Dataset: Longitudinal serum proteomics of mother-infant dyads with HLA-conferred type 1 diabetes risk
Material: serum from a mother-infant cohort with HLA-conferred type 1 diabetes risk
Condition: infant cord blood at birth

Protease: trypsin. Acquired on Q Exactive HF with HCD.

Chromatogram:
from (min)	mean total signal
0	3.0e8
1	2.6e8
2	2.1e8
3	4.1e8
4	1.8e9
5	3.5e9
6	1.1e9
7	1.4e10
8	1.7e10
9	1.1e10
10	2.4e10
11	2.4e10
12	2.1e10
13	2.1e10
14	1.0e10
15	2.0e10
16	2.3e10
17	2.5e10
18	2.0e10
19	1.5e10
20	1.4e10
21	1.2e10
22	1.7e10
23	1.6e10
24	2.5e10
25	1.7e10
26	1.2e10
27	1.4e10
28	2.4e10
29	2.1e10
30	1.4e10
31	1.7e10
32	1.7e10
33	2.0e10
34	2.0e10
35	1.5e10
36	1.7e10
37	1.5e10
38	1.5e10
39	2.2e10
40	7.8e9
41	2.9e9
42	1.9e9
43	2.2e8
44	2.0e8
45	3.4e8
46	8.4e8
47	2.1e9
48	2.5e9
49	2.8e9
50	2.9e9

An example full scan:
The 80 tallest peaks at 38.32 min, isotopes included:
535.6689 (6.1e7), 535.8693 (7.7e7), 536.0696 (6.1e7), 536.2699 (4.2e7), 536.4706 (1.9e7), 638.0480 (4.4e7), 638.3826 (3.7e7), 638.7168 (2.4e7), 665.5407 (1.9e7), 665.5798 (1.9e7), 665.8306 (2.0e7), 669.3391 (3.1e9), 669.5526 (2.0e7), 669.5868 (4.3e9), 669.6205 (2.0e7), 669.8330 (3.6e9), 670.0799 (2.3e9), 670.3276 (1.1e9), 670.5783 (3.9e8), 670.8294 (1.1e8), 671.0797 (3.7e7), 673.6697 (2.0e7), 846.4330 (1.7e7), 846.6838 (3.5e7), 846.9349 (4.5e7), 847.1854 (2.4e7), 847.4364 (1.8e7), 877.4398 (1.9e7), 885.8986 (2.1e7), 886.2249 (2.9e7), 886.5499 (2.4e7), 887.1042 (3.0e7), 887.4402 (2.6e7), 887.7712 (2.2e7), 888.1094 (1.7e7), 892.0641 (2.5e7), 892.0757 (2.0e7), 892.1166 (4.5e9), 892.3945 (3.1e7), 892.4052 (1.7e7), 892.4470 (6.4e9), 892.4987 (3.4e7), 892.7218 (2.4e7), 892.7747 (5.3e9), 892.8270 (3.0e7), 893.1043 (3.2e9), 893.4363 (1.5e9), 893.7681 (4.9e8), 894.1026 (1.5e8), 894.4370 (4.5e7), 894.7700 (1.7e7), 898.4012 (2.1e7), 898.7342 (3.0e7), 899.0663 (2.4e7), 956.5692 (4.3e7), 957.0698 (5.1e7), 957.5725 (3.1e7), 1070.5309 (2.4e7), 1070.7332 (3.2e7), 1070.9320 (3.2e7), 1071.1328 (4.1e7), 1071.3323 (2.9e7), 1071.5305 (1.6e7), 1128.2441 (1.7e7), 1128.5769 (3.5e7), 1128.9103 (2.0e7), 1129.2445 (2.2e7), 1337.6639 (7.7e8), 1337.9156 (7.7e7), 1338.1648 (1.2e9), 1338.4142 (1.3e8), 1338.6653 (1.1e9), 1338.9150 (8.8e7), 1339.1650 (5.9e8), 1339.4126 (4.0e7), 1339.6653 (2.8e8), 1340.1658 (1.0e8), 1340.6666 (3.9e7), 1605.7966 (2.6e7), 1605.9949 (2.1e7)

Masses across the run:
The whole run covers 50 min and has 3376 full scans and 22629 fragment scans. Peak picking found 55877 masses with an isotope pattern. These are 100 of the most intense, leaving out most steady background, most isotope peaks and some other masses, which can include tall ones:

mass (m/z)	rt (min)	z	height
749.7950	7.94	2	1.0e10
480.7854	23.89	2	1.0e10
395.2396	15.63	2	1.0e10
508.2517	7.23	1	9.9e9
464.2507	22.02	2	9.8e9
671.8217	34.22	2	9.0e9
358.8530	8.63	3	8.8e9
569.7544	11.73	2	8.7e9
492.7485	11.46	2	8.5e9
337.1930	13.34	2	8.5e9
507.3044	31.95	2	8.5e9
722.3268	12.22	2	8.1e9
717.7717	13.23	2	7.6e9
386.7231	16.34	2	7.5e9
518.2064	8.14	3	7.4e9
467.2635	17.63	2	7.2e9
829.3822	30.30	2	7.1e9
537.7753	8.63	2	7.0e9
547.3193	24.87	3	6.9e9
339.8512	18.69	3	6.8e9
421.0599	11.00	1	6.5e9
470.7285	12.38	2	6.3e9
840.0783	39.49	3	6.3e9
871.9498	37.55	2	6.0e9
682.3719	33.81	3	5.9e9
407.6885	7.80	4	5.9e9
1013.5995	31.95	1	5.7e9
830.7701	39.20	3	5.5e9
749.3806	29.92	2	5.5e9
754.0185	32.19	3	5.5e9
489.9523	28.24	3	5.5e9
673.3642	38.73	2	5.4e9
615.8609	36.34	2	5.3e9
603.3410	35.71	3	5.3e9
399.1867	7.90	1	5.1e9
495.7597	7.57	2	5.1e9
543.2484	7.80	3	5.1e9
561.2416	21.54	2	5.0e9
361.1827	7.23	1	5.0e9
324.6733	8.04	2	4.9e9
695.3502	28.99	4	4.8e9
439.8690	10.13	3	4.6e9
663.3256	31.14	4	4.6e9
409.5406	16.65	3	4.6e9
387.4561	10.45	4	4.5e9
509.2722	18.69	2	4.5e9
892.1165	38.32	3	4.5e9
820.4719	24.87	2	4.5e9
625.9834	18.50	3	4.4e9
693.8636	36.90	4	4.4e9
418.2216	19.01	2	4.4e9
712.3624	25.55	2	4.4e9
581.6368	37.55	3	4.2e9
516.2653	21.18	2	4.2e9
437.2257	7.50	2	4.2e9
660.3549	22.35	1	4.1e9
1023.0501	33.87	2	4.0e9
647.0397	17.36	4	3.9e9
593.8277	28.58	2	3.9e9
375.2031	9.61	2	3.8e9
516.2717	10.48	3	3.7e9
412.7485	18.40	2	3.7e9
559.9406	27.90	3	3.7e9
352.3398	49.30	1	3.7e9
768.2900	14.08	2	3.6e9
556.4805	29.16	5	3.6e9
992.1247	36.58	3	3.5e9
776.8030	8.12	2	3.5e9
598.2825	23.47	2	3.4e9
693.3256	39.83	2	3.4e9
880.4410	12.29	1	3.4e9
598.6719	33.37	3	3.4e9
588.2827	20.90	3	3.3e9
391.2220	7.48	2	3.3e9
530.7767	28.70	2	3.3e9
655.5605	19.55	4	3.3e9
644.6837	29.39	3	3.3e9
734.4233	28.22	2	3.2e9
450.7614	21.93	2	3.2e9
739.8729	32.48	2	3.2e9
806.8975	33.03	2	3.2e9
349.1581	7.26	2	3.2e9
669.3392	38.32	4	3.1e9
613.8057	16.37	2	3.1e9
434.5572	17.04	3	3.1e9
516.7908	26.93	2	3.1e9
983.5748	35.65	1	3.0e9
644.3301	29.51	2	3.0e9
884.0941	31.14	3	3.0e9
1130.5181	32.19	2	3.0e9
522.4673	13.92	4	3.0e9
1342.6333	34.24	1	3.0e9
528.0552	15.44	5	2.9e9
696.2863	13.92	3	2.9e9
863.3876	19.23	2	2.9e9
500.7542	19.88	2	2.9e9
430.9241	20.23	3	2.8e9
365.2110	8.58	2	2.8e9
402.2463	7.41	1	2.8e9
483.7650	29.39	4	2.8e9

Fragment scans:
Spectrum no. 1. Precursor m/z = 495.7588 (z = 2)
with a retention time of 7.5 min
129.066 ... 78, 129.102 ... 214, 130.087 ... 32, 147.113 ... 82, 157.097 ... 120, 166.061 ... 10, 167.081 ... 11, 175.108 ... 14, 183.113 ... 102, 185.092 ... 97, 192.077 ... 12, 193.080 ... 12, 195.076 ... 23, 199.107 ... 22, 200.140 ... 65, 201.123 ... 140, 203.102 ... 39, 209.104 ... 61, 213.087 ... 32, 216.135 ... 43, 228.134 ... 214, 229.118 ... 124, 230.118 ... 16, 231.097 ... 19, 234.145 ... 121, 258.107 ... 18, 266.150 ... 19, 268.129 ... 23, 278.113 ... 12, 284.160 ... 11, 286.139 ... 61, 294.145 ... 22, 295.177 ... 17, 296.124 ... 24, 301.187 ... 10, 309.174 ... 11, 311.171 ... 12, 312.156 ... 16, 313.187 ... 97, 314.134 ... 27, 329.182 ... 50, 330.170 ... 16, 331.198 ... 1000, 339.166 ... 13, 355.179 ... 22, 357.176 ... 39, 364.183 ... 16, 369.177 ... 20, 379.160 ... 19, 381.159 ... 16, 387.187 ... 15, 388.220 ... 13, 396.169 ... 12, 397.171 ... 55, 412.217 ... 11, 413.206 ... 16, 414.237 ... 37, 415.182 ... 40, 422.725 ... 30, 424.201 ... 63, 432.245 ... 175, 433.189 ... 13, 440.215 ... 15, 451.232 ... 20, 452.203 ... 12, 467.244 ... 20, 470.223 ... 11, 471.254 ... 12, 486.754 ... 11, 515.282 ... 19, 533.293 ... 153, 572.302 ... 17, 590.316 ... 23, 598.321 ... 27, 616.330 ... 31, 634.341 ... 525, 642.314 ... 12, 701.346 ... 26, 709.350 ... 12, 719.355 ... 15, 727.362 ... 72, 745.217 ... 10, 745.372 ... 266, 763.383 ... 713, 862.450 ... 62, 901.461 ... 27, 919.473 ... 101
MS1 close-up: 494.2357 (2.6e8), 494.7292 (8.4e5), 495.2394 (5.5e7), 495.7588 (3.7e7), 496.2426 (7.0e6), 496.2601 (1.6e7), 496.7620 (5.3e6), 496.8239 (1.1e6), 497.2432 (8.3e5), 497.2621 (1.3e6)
Assignments: 331.198 (y3) | 763.383 (y7) | 634.341 (y6) | 745.372 (y7-H2O) | 228.134 (b3) | 129.102 (y1-H2O) | 432.245 (y4) | 533.293 (y5) | 201.123 (int VE-CO) | 229.118 (int VE) | 234.145 (y2) | 157.097 (int GV) | 919.473 (y9) | 313.187 (y3-H2O) | 185.092 (int PS) | 147.113 (y1) | 129.066 (b2) | 200.140 (a3) | 862.450 (y8) | 286.139 (int GVE) | 329.182 (a4) | 216.135 (y2-H2O) | 203.102 (int TT) | 357.176 (b4) | 414.237 (y4-H2O) | 213.087 (int ET-H2O) | 130.087 (y1-NH3) | 616.330 (y6-H2O) | 422.725 (y8-H2O^2+) | 901.461 (y9-H2O) | 268.129 (int GVE-H2O) | 199.107 (int TP) | 451.232 (y9-H2O^2+) | 515.282 (y5-H2O) | 231.097 (int ET) | 440.215 (b5-H2O) | 387.187 (int GVET) | 175.108 (int TT-CO) | 339.166 (b4-H2O) | 642.314 (b7-H2O) | 486.754 (p-H2O^2+) | 167.081 (int PS-H2O)
Likeliest peptide: AGVETTTPSK - 99%
Source protein: Immunoglobulin lambda constant 2 (IGLC2, P0DOY2) (or a close relative)

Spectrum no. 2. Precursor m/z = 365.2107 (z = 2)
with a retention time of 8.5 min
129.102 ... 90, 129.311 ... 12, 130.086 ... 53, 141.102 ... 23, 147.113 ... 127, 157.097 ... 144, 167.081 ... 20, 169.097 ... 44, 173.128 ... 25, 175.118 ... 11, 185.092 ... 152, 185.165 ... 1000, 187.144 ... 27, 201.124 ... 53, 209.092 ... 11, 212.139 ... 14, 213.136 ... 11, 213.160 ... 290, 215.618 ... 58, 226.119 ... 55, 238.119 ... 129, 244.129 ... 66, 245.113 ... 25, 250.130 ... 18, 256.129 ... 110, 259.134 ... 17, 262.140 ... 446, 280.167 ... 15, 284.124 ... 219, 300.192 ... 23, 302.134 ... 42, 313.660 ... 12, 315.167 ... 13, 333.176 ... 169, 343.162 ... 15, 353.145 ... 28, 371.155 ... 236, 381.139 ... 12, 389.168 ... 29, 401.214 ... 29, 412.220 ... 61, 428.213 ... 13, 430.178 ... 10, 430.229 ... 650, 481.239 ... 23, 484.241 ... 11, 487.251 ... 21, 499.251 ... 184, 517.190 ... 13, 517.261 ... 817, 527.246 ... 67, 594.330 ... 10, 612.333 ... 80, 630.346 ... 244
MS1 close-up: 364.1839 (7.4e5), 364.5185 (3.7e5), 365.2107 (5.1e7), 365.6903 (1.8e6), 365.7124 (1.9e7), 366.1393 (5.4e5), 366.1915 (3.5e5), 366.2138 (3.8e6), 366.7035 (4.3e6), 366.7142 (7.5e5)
Assignments: 185.165 (a2) | 517.261 (y5) | 430.229 (y4) | 262.140 (y2) | 213.160 (b2) | 630.346 (y6) | 371.155 (int SPAD) | 284.124 (int PAD) | 499.251 (y5-H2O) | 333.176 (y3) | 185.092 (int SP) | 157.097 (int SP-CO) | 238.119 (int SPA-H2O) | 147.113 (y1) | 256.129 (int SPA) | 129.102 (y1-H2O) | 612.333 (y6-H2O) | 244.129 (y2-H2O) | 412.220 (y4-H2O) | 215.618 (y4^2+) | 201.124 (int LS) | 130.086 (y1-NH3) | 169.097 (int PA) | 173.128 (int LS-CO) | 245.113 (y2-NH3) | 141.102 (int PA-CO) | 300.192 (b3) | 167.081 (int SP-H2O) | 250.130 (y5-H2O^2+) | 259.134 (y5^2+) | 315.167 (y3-H2O)
Likeliest peptide: VLSPADK - 99%
Source protein: Hemoglobin subunit alpha (HBA1, P69905) (or a close relative)

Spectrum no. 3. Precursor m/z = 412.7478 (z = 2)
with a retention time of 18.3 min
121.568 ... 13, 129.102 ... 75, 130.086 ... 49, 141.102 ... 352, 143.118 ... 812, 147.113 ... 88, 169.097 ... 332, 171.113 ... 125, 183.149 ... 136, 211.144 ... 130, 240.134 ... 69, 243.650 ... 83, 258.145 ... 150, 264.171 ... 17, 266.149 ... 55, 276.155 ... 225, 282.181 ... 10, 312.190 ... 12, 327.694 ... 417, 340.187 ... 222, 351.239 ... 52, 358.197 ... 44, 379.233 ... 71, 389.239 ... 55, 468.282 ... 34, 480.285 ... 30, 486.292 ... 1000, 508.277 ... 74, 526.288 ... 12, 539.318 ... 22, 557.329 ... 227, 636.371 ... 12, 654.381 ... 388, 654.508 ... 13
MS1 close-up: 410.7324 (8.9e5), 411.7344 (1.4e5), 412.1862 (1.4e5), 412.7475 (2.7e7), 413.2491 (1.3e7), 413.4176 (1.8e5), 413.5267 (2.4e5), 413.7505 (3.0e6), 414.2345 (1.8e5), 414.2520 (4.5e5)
Assignments: 486.292 (y4) | 143.118 (a2) | 327.694 (y6^2+) | 654.381 (y6) | 141.102 (int PA-CO) | 169.097 (int PA) | 557.329 (y5) | 276.155 (y2) | 340.187 (int PIE) | 258.145 (y2-H2O) | 183.149 (int LP-CO) | 211.144 (int LP) | 171.113 (b2) | 147.113 (y1) | 243.650 (y4^2+) | 129.102 (y1-H2O) | 508.277 (int PAPIE) | 379.233 (int LPAP) | 389.239 (y3) | 266.149 (int PAP) | 130.086 (y1-NH3) | 468.282 (y4-H2O) | 539.318 (y5-H2O) | 636.371 (y6-H2O) | 282.181 (int LPA)
Likeliest peptide: GLPAPIEK - 99%
Source protein: Immunoglobulin heavy constant gamma 2 (IGHG2, P01859) (or a close relative)

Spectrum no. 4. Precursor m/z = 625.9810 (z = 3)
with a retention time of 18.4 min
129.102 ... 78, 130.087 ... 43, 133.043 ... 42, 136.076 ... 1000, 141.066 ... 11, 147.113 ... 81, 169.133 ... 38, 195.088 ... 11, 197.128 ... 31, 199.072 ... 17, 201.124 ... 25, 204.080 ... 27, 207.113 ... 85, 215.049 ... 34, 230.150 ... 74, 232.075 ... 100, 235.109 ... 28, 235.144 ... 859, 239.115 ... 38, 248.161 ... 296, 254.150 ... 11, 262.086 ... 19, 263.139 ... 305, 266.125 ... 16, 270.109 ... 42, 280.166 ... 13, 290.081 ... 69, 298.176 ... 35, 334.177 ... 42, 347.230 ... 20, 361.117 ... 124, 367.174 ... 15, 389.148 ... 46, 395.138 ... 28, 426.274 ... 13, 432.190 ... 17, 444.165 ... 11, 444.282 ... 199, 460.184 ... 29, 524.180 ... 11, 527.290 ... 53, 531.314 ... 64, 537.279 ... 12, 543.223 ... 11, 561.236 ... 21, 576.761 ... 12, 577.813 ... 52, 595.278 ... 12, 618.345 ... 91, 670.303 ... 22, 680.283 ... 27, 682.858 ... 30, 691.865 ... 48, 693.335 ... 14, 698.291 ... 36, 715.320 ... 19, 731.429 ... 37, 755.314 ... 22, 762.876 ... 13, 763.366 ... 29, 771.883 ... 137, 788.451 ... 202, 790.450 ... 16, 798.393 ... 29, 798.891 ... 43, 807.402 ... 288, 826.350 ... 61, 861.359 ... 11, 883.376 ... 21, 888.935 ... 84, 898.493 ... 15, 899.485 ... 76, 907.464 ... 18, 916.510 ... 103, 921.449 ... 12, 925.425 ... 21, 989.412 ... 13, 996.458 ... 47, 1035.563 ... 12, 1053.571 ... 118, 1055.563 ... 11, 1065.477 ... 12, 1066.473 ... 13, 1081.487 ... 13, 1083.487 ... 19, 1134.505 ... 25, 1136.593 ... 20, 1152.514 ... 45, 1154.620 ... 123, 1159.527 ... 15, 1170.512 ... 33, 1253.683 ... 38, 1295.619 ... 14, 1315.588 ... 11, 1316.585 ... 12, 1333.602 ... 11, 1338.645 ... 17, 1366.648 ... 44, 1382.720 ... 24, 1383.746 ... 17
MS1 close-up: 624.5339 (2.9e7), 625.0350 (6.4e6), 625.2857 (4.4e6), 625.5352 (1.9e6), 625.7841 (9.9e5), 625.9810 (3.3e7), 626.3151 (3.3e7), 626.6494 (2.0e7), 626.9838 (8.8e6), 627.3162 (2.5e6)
Assignments: 136.076 (immonium Y) | 235.144 (a2) | 263.139 (b2) | 248.161 (y2) | 807.402 (y15^2+) | 788.451 (y8) | 444.282 (y4) | 771.883 (y14^2+) | 361.117 (int AC[Carbamidomethyl]E) | 1154.620 (y11) | 1053.571 (y10) | 916.510 (y9) | 232.075 (int AC[Carbamidomethyl]) | 618.345 (y6) | 207.113 (int YA-CO) | 888.935 (y16^2+) | 147.113 (y1) | 129.102 (y1-H2O) | 899.485 (y9-NH3) | 230.150 (y2-H2O) | 290.081 (int C[Carbamidomethyl]E) | 531.314 (y5) | 527.290 (y10^2+) | 577.813 (y11^2+) | 691.865 (y13^2+) | 389.148 (int C[Carbamidomethyl]EV) | 130.087 (y1-NH3) | 798.891 (y15-NH3^2+) | 133.043 (immonium C(cam)) | 334.177 (b3) | 239.115 (int TH) | 169.133 (int PV-CO) | 1253.683 (y12) | 731.429 (y7) | 298.176 (int PVT) | 197.128 (int PV) | 682.858 (y13-H2O^2+) | 763.366 (y14-NH3^2+) | 798.393 (y15-H2O^2+) | 460.184 (int AC[Carbamidomethyl]EV) | 235.109 (int YA) | 395.138 (int YAC[Carbamidomethyl]) | 204.080 (int AC[Carbamidomethyl]-CO) | 201.124 (int VT) | 1382.720 (y13) | 347.230 (y3) | 262.086 (int C[Carbamidomethyl]E-CO) | 266.125 (int HQ) | 367.174 (int THQ) | 898.493 (y9-H2O) | 762.876 (y14-H2O^2+) | 426.274 (y4-H2O) | 280.166 (int PVT-H2O) | 1035.563 (y10-H2O) | 524.180 (int YAC[Carbamidomethyl]E)
Likeliest peptide: VYAC[Carbamidomethyl]EVTHQGLSSPVTK - 99%
Source protein: Immunoglobulin kappa light chain (P0DOX7) (or a close relative)

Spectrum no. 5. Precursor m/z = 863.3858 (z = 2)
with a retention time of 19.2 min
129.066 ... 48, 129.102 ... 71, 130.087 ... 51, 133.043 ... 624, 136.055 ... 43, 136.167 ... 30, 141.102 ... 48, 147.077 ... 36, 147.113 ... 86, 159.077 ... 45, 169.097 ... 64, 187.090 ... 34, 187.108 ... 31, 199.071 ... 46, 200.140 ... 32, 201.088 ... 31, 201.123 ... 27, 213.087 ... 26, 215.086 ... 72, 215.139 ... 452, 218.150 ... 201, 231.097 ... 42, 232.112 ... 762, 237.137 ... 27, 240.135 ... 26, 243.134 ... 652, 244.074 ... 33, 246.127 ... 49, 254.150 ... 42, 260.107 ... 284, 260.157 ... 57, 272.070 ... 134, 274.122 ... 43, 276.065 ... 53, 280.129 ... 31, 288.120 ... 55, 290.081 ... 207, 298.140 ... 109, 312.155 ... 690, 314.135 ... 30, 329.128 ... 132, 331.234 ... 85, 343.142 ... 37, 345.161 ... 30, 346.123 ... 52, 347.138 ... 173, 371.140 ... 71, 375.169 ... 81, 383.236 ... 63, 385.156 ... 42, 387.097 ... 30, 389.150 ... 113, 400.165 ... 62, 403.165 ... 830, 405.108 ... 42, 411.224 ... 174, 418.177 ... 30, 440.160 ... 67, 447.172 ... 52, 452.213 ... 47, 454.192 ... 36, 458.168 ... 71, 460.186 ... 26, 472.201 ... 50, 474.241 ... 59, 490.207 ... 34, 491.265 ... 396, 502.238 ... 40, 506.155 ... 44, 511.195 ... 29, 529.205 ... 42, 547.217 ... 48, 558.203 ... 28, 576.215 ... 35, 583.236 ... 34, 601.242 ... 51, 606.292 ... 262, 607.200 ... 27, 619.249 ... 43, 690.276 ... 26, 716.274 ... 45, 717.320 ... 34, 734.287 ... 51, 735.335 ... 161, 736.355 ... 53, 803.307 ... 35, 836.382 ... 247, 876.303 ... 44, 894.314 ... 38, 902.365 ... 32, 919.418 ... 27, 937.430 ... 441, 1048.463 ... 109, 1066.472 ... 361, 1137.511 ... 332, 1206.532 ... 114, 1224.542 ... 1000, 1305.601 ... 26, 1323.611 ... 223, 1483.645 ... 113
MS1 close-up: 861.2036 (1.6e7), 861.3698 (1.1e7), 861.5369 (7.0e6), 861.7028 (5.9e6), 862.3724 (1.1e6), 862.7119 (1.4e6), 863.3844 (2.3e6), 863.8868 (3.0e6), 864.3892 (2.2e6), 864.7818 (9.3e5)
Assignments: 1224.542 (y11) | 403.165 (b3) | 232.112 (int C[Carbamidomethyl]V-CO) | 243.134 (b2) | 133.043 (immonium C(cam)) | 215.139 (a2) | 937.430 (y8) | 491.265 (y4) | 1066.472 (y9) | 1137.511 (y10) | 260.107 (int C[Carbamidomethyl]V) | 606.292 (y5) | 836.382 (y7) | 1323.611 (y12) | 290.081 (int EC[Carbamidomethyl]) | 218.150 (y2) | 347.138 (int C[Carbamidomethyl]VS) | 735.335 (y6) | 272.070 (int EC[Carbamidomethyl]-H2O) | 329.128 (int C[Carbamidomethyl]VS-H2O) | 1206.532 (y11-H2O) | 389.150 (int EC[Carbamidomethyl]V) | 1483.645 (y13) | 1048.463 (y9-H2O) | 147.113 (y1) | 331.234 (y3) | 375.169 (a3) | 129.102 (y1-H2O) | 371.140 (int EC[Carbamidomethyl]V-H2O) | 169.097 (int VS-H2O) | 474.241 (y4-NH3) | 288.120 (int SAE) | 276.065 (int DC[Carbamidomethyl]) | 447.172 (int TTED) | 346.123 (int TED) | 130.087 (y1-NH3) | 246.127 (int C[Carbamidomethyl]I-CO) | 159.077 (int SA) | 506.155 (int TEDC[Carbamidomethyl]) | 274.122 (int C[Carbamidomethyl]I) | 405.108 (int EDC[Carbamidomethyl]) | 385.156 (b3-H2O) | 231.097 (int ET) | 502.238 (b4) | 717.320 (y6-H2O) | 200.140 (y2-H2O) | 187.108 (int VS) | 201.088 (int AE) | 387.097 (int EDC[Carbamidomethyl]-H2O) | 418.177 (int C[Carbamidomethyl]VSA) | 345.161 (int C[Carbamidomethyl]IA) | 201.123 (y2-NH3) | 919.418 (y8-H2O) | 1305.601 (y12-H2O) | 213.087 (int ET-H2O) | 460.186 (int DC[Carbamidomethyl]IA)
Likeliest peptide: IEC[Carbamidomethyl]VSAETTEDC[Carbamidomethyl]IAK - 99%
Source protein: Serotransferrin (TF, P02787)

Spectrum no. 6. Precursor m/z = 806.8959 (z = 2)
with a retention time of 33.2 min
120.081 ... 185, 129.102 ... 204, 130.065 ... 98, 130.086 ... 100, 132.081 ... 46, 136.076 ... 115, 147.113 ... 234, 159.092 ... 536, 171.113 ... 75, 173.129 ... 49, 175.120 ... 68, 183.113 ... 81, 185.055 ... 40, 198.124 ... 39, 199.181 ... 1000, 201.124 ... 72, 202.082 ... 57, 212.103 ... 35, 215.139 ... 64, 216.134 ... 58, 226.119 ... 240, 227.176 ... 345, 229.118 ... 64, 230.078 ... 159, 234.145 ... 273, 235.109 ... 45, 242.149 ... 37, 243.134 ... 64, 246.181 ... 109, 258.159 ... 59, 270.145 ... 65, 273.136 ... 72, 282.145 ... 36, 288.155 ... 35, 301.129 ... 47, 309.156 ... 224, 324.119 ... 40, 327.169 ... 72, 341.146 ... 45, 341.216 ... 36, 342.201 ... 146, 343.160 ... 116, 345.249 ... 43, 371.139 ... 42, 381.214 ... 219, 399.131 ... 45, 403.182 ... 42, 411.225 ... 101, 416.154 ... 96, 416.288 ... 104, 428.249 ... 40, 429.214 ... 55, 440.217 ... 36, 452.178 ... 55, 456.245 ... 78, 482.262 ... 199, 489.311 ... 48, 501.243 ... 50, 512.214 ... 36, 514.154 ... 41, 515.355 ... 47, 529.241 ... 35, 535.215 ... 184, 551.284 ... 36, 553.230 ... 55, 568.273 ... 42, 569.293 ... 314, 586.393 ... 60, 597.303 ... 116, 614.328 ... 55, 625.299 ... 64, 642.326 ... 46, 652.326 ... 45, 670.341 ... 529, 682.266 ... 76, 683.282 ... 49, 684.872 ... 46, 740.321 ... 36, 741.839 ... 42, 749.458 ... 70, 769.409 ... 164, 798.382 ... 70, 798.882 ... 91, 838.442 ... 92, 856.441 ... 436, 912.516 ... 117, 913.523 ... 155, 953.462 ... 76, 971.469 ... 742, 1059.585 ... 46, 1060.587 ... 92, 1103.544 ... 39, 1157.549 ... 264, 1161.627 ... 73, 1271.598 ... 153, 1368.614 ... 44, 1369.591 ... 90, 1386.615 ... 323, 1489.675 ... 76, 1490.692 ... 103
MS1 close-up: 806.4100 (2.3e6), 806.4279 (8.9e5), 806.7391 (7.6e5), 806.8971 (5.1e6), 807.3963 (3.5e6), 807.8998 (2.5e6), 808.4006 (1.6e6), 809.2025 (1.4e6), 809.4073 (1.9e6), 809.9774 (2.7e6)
Assignments: 199.181 (a2) | 971.469 (y9) | 159.092 (immonium W) | 670.341 (y6) | 856.441 (y8) | 227.176 (b2) | 1386.615 (y12) | 569.293 (y5) | 234.145 (y2) | 1157.549 (y10) | 147.113 (y1) | 381.214 (y3) | 129.102 (y1-H2O) | 482.262 (y4) | 120.081 (immonium F) | 769.409 (y7) | 230.078 (int DN) | 1271.598 (y11) | 342.201 (b3) | 343.160 (int LDN) | 130.086 (y1-NH3) | 416.154 (int DNW) | 798.882 (p-NH3^2+ isotope) | 1369.591 (y12-NH3) | 183.113 (int VT-H2O) | 456.245 (b4) | 953.462 (y9-H2O) | 273.136 (int NW-CO) | 201.124 (int VT) | 798.382 (p-NH3^2+) | 270.145 (int SVT-H2O) | 625.299 (b5-NH3) | 229.118 (int LD) | 216.134 (y2-H2O) | 202.082 (int DN-CO) | 614.328 (a5) | 173.129 (int VT-CO) | 301.129 (int NW) | 642.326 (b5) | 652.326 (y6-H2O) | 235.109 (int FS) | 1368.614 (y12-H2O) | 741.839 (y13-NH3^2+) | 403.182 (int DSVT) | 428.249 (a4) | 740.321 (b6-NH3) | 551.284 (y5-H2O) | 529.241 (int LDNW) | 288.155 (int SVT)
Likeliest peptide: LLDNWDSVTSTFSK - 99%
Source protein: Apolipoprotein A-I (APOA1, P02647)

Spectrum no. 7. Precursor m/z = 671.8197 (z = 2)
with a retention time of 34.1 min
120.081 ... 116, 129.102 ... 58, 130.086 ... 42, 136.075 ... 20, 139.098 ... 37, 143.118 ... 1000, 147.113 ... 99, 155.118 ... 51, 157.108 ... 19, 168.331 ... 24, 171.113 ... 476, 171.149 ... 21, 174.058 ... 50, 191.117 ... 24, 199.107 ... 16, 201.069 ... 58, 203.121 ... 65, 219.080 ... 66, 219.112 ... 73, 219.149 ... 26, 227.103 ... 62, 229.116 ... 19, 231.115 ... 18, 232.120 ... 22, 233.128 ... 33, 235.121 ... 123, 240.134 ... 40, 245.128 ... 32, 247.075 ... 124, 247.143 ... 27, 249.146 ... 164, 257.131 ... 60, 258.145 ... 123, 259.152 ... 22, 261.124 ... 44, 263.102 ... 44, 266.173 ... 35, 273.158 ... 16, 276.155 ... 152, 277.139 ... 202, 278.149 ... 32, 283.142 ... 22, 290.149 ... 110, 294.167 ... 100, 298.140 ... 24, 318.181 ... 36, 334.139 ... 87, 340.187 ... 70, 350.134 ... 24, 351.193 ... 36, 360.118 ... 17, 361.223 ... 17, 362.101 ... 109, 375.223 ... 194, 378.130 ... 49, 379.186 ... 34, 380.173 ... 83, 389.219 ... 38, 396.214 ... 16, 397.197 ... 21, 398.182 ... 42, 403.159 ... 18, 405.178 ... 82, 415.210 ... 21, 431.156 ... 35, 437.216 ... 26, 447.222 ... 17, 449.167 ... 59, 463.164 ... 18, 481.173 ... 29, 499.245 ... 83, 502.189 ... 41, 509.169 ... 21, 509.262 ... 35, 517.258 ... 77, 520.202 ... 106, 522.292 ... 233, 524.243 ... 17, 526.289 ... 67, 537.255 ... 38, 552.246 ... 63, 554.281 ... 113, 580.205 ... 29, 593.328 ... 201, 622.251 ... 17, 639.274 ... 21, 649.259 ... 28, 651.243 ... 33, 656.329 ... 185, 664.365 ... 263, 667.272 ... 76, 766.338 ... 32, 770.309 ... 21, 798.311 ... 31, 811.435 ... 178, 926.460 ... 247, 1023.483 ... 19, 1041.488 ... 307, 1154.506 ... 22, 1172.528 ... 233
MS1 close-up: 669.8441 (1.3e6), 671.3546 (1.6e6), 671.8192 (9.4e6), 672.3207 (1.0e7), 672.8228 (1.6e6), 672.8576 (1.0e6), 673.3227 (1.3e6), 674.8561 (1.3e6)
Assignments: 143.118 (a2) | 171.113 (b2) | 1041.488 (y9) | 664.365 (y6) | 926.460 (y8) | 522.292 (y4) | 1172.528 (y10) | 593.328 (y5) | 375.223 (y3) | 811.435 (y7) | 276.155 (y2) | 247.075 (int MD) | 258.145 (y2-H2O) | 120.081 (immonium F) | 290.149 (int FAA) | 362.101 (int MDD) | 147.113 (y1) | 334.139 (int DFA) | 405.178 (int DFAA) | 219.112 (int FA) | 219.080 (int MD-CO) | 203.121 (int VM-CO) | 449.167 (int DDFA) | 129.102 (y1-H2O) | 378.130 (int DDF) | 263.102 (int DF) | 130.086 (y1-NH3) | 389.219 (int AAFV) | 318.181 (int AFV) | 247.143 (int FV) | 219.149 (int FV-CO) | 437.216 (int FAAF) | 191.117 (int FA-CO) | 509.169 (int MDDF) | 229.116 (int VE) | 1023.483 (y9-H2O) | 231.115 (int VM) | 447.222 (int AFVE)
Likeliest peptide: AVMDDFAAFVEK - 99%
Source protein: Albumin (ALB, P02768)

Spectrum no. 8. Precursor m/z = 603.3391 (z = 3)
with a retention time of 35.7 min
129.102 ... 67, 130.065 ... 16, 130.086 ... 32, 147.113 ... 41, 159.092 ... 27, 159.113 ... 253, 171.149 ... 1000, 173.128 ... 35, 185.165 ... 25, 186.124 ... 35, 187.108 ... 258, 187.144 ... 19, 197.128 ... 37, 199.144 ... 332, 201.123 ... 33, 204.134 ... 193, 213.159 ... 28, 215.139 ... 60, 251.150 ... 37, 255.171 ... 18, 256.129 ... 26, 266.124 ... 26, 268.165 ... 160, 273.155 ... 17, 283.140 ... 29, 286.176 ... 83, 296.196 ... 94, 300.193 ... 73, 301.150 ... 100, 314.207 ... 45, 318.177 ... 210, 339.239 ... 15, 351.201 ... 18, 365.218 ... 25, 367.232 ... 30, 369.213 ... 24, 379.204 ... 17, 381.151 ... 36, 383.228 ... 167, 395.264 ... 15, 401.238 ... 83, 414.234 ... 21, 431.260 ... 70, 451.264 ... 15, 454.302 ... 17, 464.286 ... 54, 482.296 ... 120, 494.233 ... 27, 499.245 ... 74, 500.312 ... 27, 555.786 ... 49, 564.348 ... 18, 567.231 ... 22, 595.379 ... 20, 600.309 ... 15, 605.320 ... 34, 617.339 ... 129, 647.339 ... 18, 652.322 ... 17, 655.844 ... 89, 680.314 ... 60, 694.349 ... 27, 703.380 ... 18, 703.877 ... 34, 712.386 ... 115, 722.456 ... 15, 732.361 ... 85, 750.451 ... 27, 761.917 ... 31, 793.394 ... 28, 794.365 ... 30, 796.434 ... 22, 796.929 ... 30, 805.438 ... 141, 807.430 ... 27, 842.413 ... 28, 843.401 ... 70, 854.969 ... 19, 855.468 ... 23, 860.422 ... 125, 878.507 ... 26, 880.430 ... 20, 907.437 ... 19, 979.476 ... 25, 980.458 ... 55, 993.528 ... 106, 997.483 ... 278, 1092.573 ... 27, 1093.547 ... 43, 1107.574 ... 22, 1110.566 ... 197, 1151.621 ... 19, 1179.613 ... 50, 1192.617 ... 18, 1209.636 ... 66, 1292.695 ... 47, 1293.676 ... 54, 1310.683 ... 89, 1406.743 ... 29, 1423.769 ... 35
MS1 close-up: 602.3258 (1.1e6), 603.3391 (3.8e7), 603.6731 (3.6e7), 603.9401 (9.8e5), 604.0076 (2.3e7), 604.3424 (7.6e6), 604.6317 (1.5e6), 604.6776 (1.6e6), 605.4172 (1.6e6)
Assignments: 171.149 (a2) | 199.144 (b2) | 997.483 (y8) | 187.108 (y2-NH3) | 318.177 (y3) | 1110.566 (y9) | 204.134 (y2) | 268.165 (b3-H2O) | 805.438 (y14^2+) | 617.339 (y5) | 860.422 (y7) | 712.386 (y12^2+) | 301.150 (y3-NH3) | 296.196 (int VLT-H2O) | 655.844 (y11^2+) | 1310.683 (y11) | 732.361 (y6) | 401.238 (int SVLT) | 286.176 (b3) | 499.245 (y8^2+) | 300.193 (int SVL) | 431.260 (y4) | 843.401 (y7-NH3) | 129.102 (y1-H2O) | 1209.636 (y10) | 215.139 (int LT) | 980.458 (y8-NH3) | 555.786 (y9^2+) | 314.207 (int VLT) | 1093.547 (y9-NH3) | 147.113 (y1) | 197.128 (int LT-H2O) | 251.150 (int LH) | 381.151 (int HQD) | 173.128 (int TV-CO) | 186.124 (y2-H2O) | 1423.769 (y12) | 703.877 (y12-NH3^2+) | 605.320 (y10^2+) | 201.123 (int TV) | 130.086 (y1-NH3) | 761.917 (y13^2+) | 796.929 (y14-NH3^2+) | 367.232 (b4-H2O) | 1406.743 (y12-NH3) | 842.413 (y7-H2O) | 213.159 (int VL) | 494.233 (int LHQD) | 159.092 (immonium W) | 266.124 (int HQ) | 185.165 (int VL-CO) | 979.476 (y8-H2O) | 855.468 (y15^2+ isotope) | 796.434 (y14-H2O^2+) | 567.231 (int HQDW) | 414.234 (y4-NH3) | 854.969 (y15^2+) | 187.144 (int LT-CO) | 1192.617 (y10-NH3) | 703.380 (y12-H2O^2+) | 451.264 (int TVLH) | 600.309 (y5-NH3)
Likeliest peptide: VVSVLTVLHQDWLNGK - 99%
Source protein: Immunoglobulin gamma-1 heavy chain (P0DOX5) (or a close relative)

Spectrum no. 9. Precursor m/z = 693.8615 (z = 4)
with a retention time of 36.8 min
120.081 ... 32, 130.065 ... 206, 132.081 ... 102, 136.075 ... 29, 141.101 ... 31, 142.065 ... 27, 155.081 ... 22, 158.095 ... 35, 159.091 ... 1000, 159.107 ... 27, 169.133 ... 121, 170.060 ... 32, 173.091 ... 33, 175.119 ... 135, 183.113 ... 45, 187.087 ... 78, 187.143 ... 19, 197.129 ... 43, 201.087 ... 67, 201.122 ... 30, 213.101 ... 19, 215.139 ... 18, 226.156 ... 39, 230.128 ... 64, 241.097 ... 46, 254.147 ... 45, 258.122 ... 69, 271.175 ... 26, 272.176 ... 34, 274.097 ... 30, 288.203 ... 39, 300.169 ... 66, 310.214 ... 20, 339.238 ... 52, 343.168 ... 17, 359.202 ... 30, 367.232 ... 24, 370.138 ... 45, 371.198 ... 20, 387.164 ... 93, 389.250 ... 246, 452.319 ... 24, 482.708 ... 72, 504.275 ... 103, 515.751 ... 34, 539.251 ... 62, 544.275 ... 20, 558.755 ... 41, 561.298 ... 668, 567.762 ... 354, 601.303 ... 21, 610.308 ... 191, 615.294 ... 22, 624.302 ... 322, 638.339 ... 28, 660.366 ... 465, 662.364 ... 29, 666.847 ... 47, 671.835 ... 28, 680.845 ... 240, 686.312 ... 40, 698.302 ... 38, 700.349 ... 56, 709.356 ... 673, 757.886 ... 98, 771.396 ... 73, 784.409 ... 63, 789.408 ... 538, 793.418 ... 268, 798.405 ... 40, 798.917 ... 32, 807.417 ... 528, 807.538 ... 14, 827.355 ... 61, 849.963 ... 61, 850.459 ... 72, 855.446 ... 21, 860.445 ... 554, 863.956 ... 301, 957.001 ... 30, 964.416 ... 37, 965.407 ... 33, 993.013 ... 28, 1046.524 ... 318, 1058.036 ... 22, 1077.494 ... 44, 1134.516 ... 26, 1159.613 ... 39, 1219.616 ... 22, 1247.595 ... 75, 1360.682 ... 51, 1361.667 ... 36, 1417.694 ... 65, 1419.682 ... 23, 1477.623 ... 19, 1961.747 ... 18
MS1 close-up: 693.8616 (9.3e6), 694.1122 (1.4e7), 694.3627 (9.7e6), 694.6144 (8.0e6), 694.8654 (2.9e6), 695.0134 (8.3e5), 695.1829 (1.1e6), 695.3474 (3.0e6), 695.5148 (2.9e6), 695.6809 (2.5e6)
Assignments: 159.091 (immonium W) | 709.356 (b13^2+) | 561.298 (y5) | 860.445 (y8) | 789.408 (y7) | 807.417 (b15^2+) | 660.366 (y6) | 567.762 (b10^2+) | 624.302 (b11^2+) | 1046.524 (y9) | 863.956 (b16^2+) | 389.250 (y3) | 680.845 (b12^2+) | 175.119 (y1) | 169.133 (int PV-CO) | 504.275 (y4) | 757.886 (b14^2+) | 387.164 (int WAE) | 1247.595 (b11) | 771.396 (y7-H2O) | 482.708 (b8^2+) | 258.122 (int WA) | 201.087 (int AE) | 300.169 (int IW) | 1417.694 (b13) | 230.128 (int WA-CO) | 539.251 (b9^2+) | 827.355 (b7) | 700.349 (b13-H2O^2+) | 1360.682 (b12) | 254.147 (int GPV) | 1077.494 (b9) | 197.129 (int PV) | 558.755 (b10-H2O^2+) | 798.405 (b15-H2O^2+) | 288.203 (y2) | 1159.613 (y10) | 698.302 (b6) | 964.416 (b8) | 158.095 (y1-NH3) | 272.176 (int IW-CO) | 173.091 (int AE-CO) | 957.001 (b17^2+) | 671.835 (b12-H2O^2+) | 638.339 (b17^3+) | 1134.516 (b10) | 271.175 (y2-NH3) | 367.232 (int LGPV) | 155.081 (int GP) | 615.294 (b11-H2O^2+) | 855.446 (b16-NH3^2+) | 544.275 (y5-NH3) | 310.214 (int PVI) | 187.143 (int TI-CO) | 215.139 (int TI) | 343.168 (b3)
Likeliest peptide: ERGPEEEHLGILGPVIWAEVGDTIR - 99%
Source protein: Ceruloplasmin (CP, P00450)

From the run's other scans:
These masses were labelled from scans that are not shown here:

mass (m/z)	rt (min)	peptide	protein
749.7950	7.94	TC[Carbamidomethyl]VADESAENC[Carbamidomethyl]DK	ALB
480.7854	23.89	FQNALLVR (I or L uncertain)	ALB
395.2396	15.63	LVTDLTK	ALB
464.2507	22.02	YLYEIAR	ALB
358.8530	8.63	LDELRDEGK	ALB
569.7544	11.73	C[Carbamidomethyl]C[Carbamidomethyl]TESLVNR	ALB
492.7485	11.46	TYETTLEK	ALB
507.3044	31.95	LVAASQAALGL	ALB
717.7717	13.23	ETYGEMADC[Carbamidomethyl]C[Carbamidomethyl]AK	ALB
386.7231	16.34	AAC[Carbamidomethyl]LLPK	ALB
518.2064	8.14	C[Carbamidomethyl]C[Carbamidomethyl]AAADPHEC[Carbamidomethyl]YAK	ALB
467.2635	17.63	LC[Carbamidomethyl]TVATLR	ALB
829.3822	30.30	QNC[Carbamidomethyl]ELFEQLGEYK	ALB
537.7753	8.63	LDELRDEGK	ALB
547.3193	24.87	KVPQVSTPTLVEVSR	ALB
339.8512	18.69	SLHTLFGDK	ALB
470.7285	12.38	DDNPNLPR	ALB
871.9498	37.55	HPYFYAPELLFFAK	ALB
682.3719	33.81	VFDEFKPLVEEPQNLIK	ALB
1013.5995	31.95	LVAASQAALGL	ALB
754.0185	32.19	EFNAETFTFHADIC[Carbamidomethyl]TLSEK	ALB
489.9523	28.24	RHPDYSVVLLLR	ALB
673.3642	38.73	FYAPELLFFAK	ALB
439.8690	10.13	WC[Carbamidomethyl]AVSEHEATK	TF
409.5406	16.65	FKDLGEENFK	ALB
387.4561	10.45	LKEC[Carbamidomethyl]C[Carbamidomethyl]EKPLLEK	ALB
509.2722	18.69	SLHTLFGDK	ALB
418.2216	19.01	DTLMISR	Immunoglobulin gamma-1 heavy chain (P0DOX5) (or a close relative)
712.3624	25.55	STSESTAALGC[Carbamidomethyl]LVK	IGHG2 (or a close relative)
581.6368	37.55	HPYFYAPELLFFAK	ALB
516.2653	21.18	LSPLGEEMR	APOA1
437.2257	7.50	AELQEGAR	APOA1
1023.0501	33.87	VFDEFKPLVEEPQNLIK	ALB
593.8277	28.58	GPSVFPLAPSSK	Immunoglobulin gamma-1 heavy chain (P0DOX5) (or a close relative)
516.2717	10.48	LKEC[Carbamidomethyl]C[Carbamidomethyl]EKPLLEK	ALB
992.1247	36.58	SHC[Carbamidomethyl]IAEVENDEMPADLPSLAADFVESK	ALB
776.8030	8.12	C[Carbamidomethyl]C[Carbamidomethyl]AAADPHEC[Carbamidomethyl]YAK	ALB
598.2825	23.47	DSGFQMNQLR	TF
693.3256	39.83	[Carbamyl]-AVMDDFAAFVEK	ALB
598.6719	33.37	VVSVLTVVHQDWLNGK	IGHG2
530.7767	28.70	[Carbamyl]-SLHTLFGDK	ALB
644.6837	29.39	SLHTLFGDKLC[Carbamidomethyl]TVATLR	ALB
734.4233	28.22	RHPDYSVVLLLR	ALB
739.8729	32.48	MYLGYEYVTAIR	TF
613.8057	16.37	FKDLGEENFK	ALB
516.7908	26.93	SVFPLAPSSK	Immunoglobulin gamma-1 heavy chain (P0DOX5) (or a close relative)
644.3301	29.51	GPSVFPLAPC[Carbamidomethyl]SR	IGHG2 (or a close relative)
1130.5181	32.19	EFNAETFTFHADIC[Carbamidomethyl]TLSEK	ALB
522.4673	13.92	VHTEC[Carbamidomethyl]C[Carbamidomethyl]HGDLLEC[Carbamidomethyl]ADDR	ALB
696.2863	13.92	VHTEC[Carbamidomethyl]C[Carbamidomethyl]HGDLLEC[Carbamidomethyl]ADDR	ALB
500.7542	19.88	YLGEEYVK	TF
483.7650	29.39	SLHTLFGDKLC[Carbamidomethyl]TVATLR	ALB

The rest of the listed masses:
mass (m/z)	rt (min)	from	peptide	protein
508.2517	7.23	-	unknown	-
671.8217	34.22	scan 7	AVMDDFAAFVEK	ALB
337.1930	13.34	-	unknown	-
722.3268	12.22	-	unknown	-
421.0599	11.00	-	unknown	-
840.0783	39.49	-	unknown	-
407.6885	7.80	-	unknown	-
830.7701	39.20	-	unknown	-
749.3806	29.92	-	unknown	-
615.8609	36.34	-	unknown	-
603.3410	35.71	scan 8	VVSVLTVLHQDWLNGK	Immunoglobulin gamma-1 heavy chain (P0DOX5) (or a close relative)
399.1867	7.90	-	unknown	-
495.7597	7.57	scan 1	AGVETTTPSK	IGLC2 (or a close relative)
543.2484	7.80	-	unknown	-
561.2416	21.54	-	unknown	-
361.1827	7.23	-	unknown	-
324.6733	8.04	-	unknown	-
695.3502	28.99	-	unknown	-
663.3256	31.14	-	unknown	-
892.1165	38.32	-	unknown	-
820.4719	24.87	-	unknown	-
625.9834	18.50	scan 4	VYAC[Carbamidomethyl]EVTHQGLSSPVTK	Immunoglobulin kappa light chain (P0DOX7) (or a close relative)
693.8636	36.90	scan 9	ERGPEEEHLGILGPVIWAEVGDTIR	CP
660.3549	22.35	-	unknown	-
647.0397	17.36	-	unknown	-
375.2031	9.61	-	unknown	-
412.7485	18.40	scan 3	GLPAPIEK	IGHG2 (or a close relative)
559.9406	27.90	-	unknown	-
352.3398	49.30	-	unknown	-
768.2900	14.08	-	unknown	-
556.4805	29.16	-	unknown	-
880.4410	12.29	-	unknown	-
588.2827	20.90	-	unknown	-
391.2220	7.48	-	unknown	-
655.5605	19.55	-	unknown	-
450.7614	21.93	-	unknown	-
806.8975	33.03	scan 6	LLDNWDSVTSTFSK	APOA1
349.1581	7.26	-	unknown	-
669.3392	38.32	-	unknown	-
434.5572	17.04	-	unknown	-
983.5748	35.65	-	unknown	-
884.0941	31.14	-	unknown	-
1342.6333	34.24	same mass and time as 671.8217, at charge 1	AVMDDFAAFVEK	ALB
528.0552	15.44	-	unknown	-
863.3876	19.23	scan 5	IEC[Carbamidomethyl]VSAETTEDC[Carbamidomethyl]IAK	TF
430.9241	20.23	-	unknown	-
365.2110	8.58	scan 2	VLSPADK	HBA1 (or a close relative)
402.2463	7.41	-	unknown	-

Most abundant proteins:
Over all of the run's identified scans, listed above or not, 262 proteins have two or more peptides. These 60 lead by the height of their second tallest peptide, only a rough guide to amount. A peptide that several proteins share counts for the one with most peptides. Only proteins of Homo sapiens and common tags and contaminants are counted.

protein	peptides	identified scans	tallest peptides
Albumin (ALB, P02768)	255	1351	1.0e10 1.0e10 1.0e10
Immunoglobulin gamma-1 heavy chain (P0DOX5)	57	150	5.3e9 4.4e9 3.9e9
Apolipoprotein A-I (APOA1, P02647)	52	159	4.2e9 4.2e9 3.8e9
Serotransferrin (TF, P02787)	96	348	4.6e9 3.7e9 3.4e9
Immunoglobulin heavy constant gamma 2 (IGHG2, P01859)	30	97	4.4e9 3.7e9 3.4e9
Immunoglobulin kappa light chain (P0DOX7)	30	88	4.4e9 3.4e9 2.9e9
Trypsin (P00761, Sus scrofa), a common contaminant	12	40	4.6e9 2.2e9 1.1e9
Alpha-1-antitrypsin (SERPINA1, P01009)	55	147	3.0e9 2.1e9 1.8e9
Immunoglobulin lambda-1 light chain (P0DOX8) (or a close relative)	14	47	4.4e9 2.0e9 1.3e9
Apolipoprotein A-II (APOA2, P02652)	18	53	2.7e9 1.8e9 8.7e8
Hemoglobin subunit alpha (HBA1, P69905)	13	30	2.8e9 1.6e9 5.1e8
Complement C3 (C3, P01024)	181	418	1.7e9 1.3e9 1.3e9
Alpha-2-HS-glycoprotein (AHSG, P02765)	22	64	2.3e9 1.3e9 9.5e8
Alpha-2-macroglobulin (A2M, P01023)	138	321	1.2e9 1.1e9 1.1e9
Hemoglobin subunit gamma-2 (HBG2, P69892)	18	62	1.8e9 1.1e9 1.1e9
Kininogen-1 (KNG1, P01042)	33	52	1.0e9 7.8e8 2.4e8
Alpha-1-acid glycoprotein 1 (ORM1, P02763)	10	21	6.3e8 6.2e8 4.8e8
Immunoglobulin kappa variable 3-20 (IGKV3-20, P01619)	9	15	1.5e9 6.2e8 4.8e8
Vitamin D-binding protein (GC, P02774)	42	85	6.5e8 6.1e8 6.1e8
Immunoglobulin heavy constant gamma 3 (IGHG3, P01860)	6	17	7.7e8 5.5e8 3.3e8
Immunoglobulin lambda constant 2 (IGLC2, P0DOY2) (or a close relative)	3	8	5.1e9 5.3e8 5.3e6
Inter-alpha-trypsin inhibitor heavy chain H2 (ITIH2, P19823)	40	72	5.6e8 5.0e8 3.6e8
Hemoglobin subunit beta (HBB, P68871)	13	21	5.5e8 4.8e8 3.8e8
Beta-2-glycoprotein 1 (APOH, P02749)	22	49	4.7e8 4.6e8 3.8e8
Immunoglobulin alpha-2 heavy chain (P0DOX2) (or a close relative)	6	13	1.0e9 4.2e8 7.2e7
Immunoglobulin kappa variable 4-1 (IGKV4-1, P06312)	5	15	5.7e8 4.0e8 3.0e8
Complement C4-B (C4B, P0C0L5)	97	161	5.2e8 3.8e8 3.8e8
Hemopexin (HPX, P02790)	28	51	4.0e8 3.7e8 2.1e8
Plasma protease C1 inhibitor (SERPING1, P05155)	20	34	4.4e8 3.5e8 2.5e8
Apolipoprotein E (APOE, P02649)	26	41	4.6e8 3.3e8 2.9e8
Platelet basic protein (PPBP, P02775)	6	10	3.8e8 3.3e8 2.1e8
Ceruloplasmin (CP, P00450)	48	74	4.4e9 3.2e8 1.8e8
Inter-alpha-trypsin inhibitor heavy chain H1 (ITIH1, P19827)	37	64	3.4e8 3.2e8 2.9e8
Angiotensinogen (AGT, P01019)	24	52	7.1e8 3.2e8 3.0e8
Alpha-1-antichymotrypsin (SERPINA3, P01011)	33	55	3.3e8 3.1e8 2.3e8
Antithrombin-III (SERPINC1, P01008)	36	59	5.1e8 2.9e8 2.8e8
Apolipoprotein C-III (APOC3, P02656)	6	11	2.9e8 2.8e8 1.9e8
Clusterin (CLU, P10909)	22	38	4.9e8 2.7e8 2.5e8
Immunoglobulin kappa variable 3-11 (IGKV3-11, P04433) (or a close relative)	4	8	5.3e8 2.6e8 2.0e7
Complement factor H (CFH, P08603)	78	130	3.5e8 2.5e8 2.5e8
Alpha-1B-glycoprotein (A1BG, P04217)	17	36	2.6e8 2.5e8 2.2e8
Vitronectin (VTN, P04004)	16	29	3.0e8 2.3e8 1.9e8
Immunoglobulin heavy constant gamma 4 (IGHG4, P01861)	5	16	5.7e8 2.3e8 1.5e8
Inter-alpha-trypsin inhibitor heavy chain H4 (ITIH4, Q14624)	45	70	2.7e8 2.1e8 1.7e8
Immunoglobulin kappa variable 2D-28 (IGKV2D-28, P01615)	4	4	1.2e9 2.1e8 4.0e6
Alpha-fetoprotein (AFP, P02771)	38	82	2.0e8 1.9e8 1.9e8
Afamin (AFM, P43652)	39	53	2.5e8 1.9e8 1.4e8
Plasminogen (PLG, P00747)	63	94	2.0e8 1.8e8 1.8e8
Complement factor B (CFB, P00751)	45	72	2.5e8 1.8e8 1.4e8
Apolipoprotein A-IV (APOA4, P06727)	30	54	2.5e8 1.7e8 1.5e8
Protein AMBP (AMBP, P02760)	16	28	4.5e8 1.7e8 1.7e8
Apolipoprotein M (APOM, O95445)	8	13	1.6e8 1.6e8 8.0e7
Apolipoprotein C-II (APOC2, P02655)	7	10	3.2e8 1.6e8 1.1e8
Prothrombin (F2, P00734)	32	52	1.6e8 1.5e8 1.4e8
Apolipoprotein C-I (APOC1, P02654)	9	13	1.9e8 1.5e8 9.6e7
Probable non-functional immunoglobulin kappa variable 2D-24 (IGKV2D-24, A0A075B6R9) (or a close relative)	2	2	2.3e8 1.5e8
Immunoglobulin heavy variable 5-51 (IGHV5-51, A0A0C4DH38)	11	17	2.9e8 1.4e8 1.1e8
Apolipoprotein B-100 (APOB, P04114)	109	150	1.9e8 1.2e8 1.1e8
Gelsolin (GSN, P06396)	35	50	1.8e8 1.2e8 8.4e7
Serum paraoxonase/arylesterase 1 (PON1, P27169)	13	20	1.2e8 1.2e8 9.6e7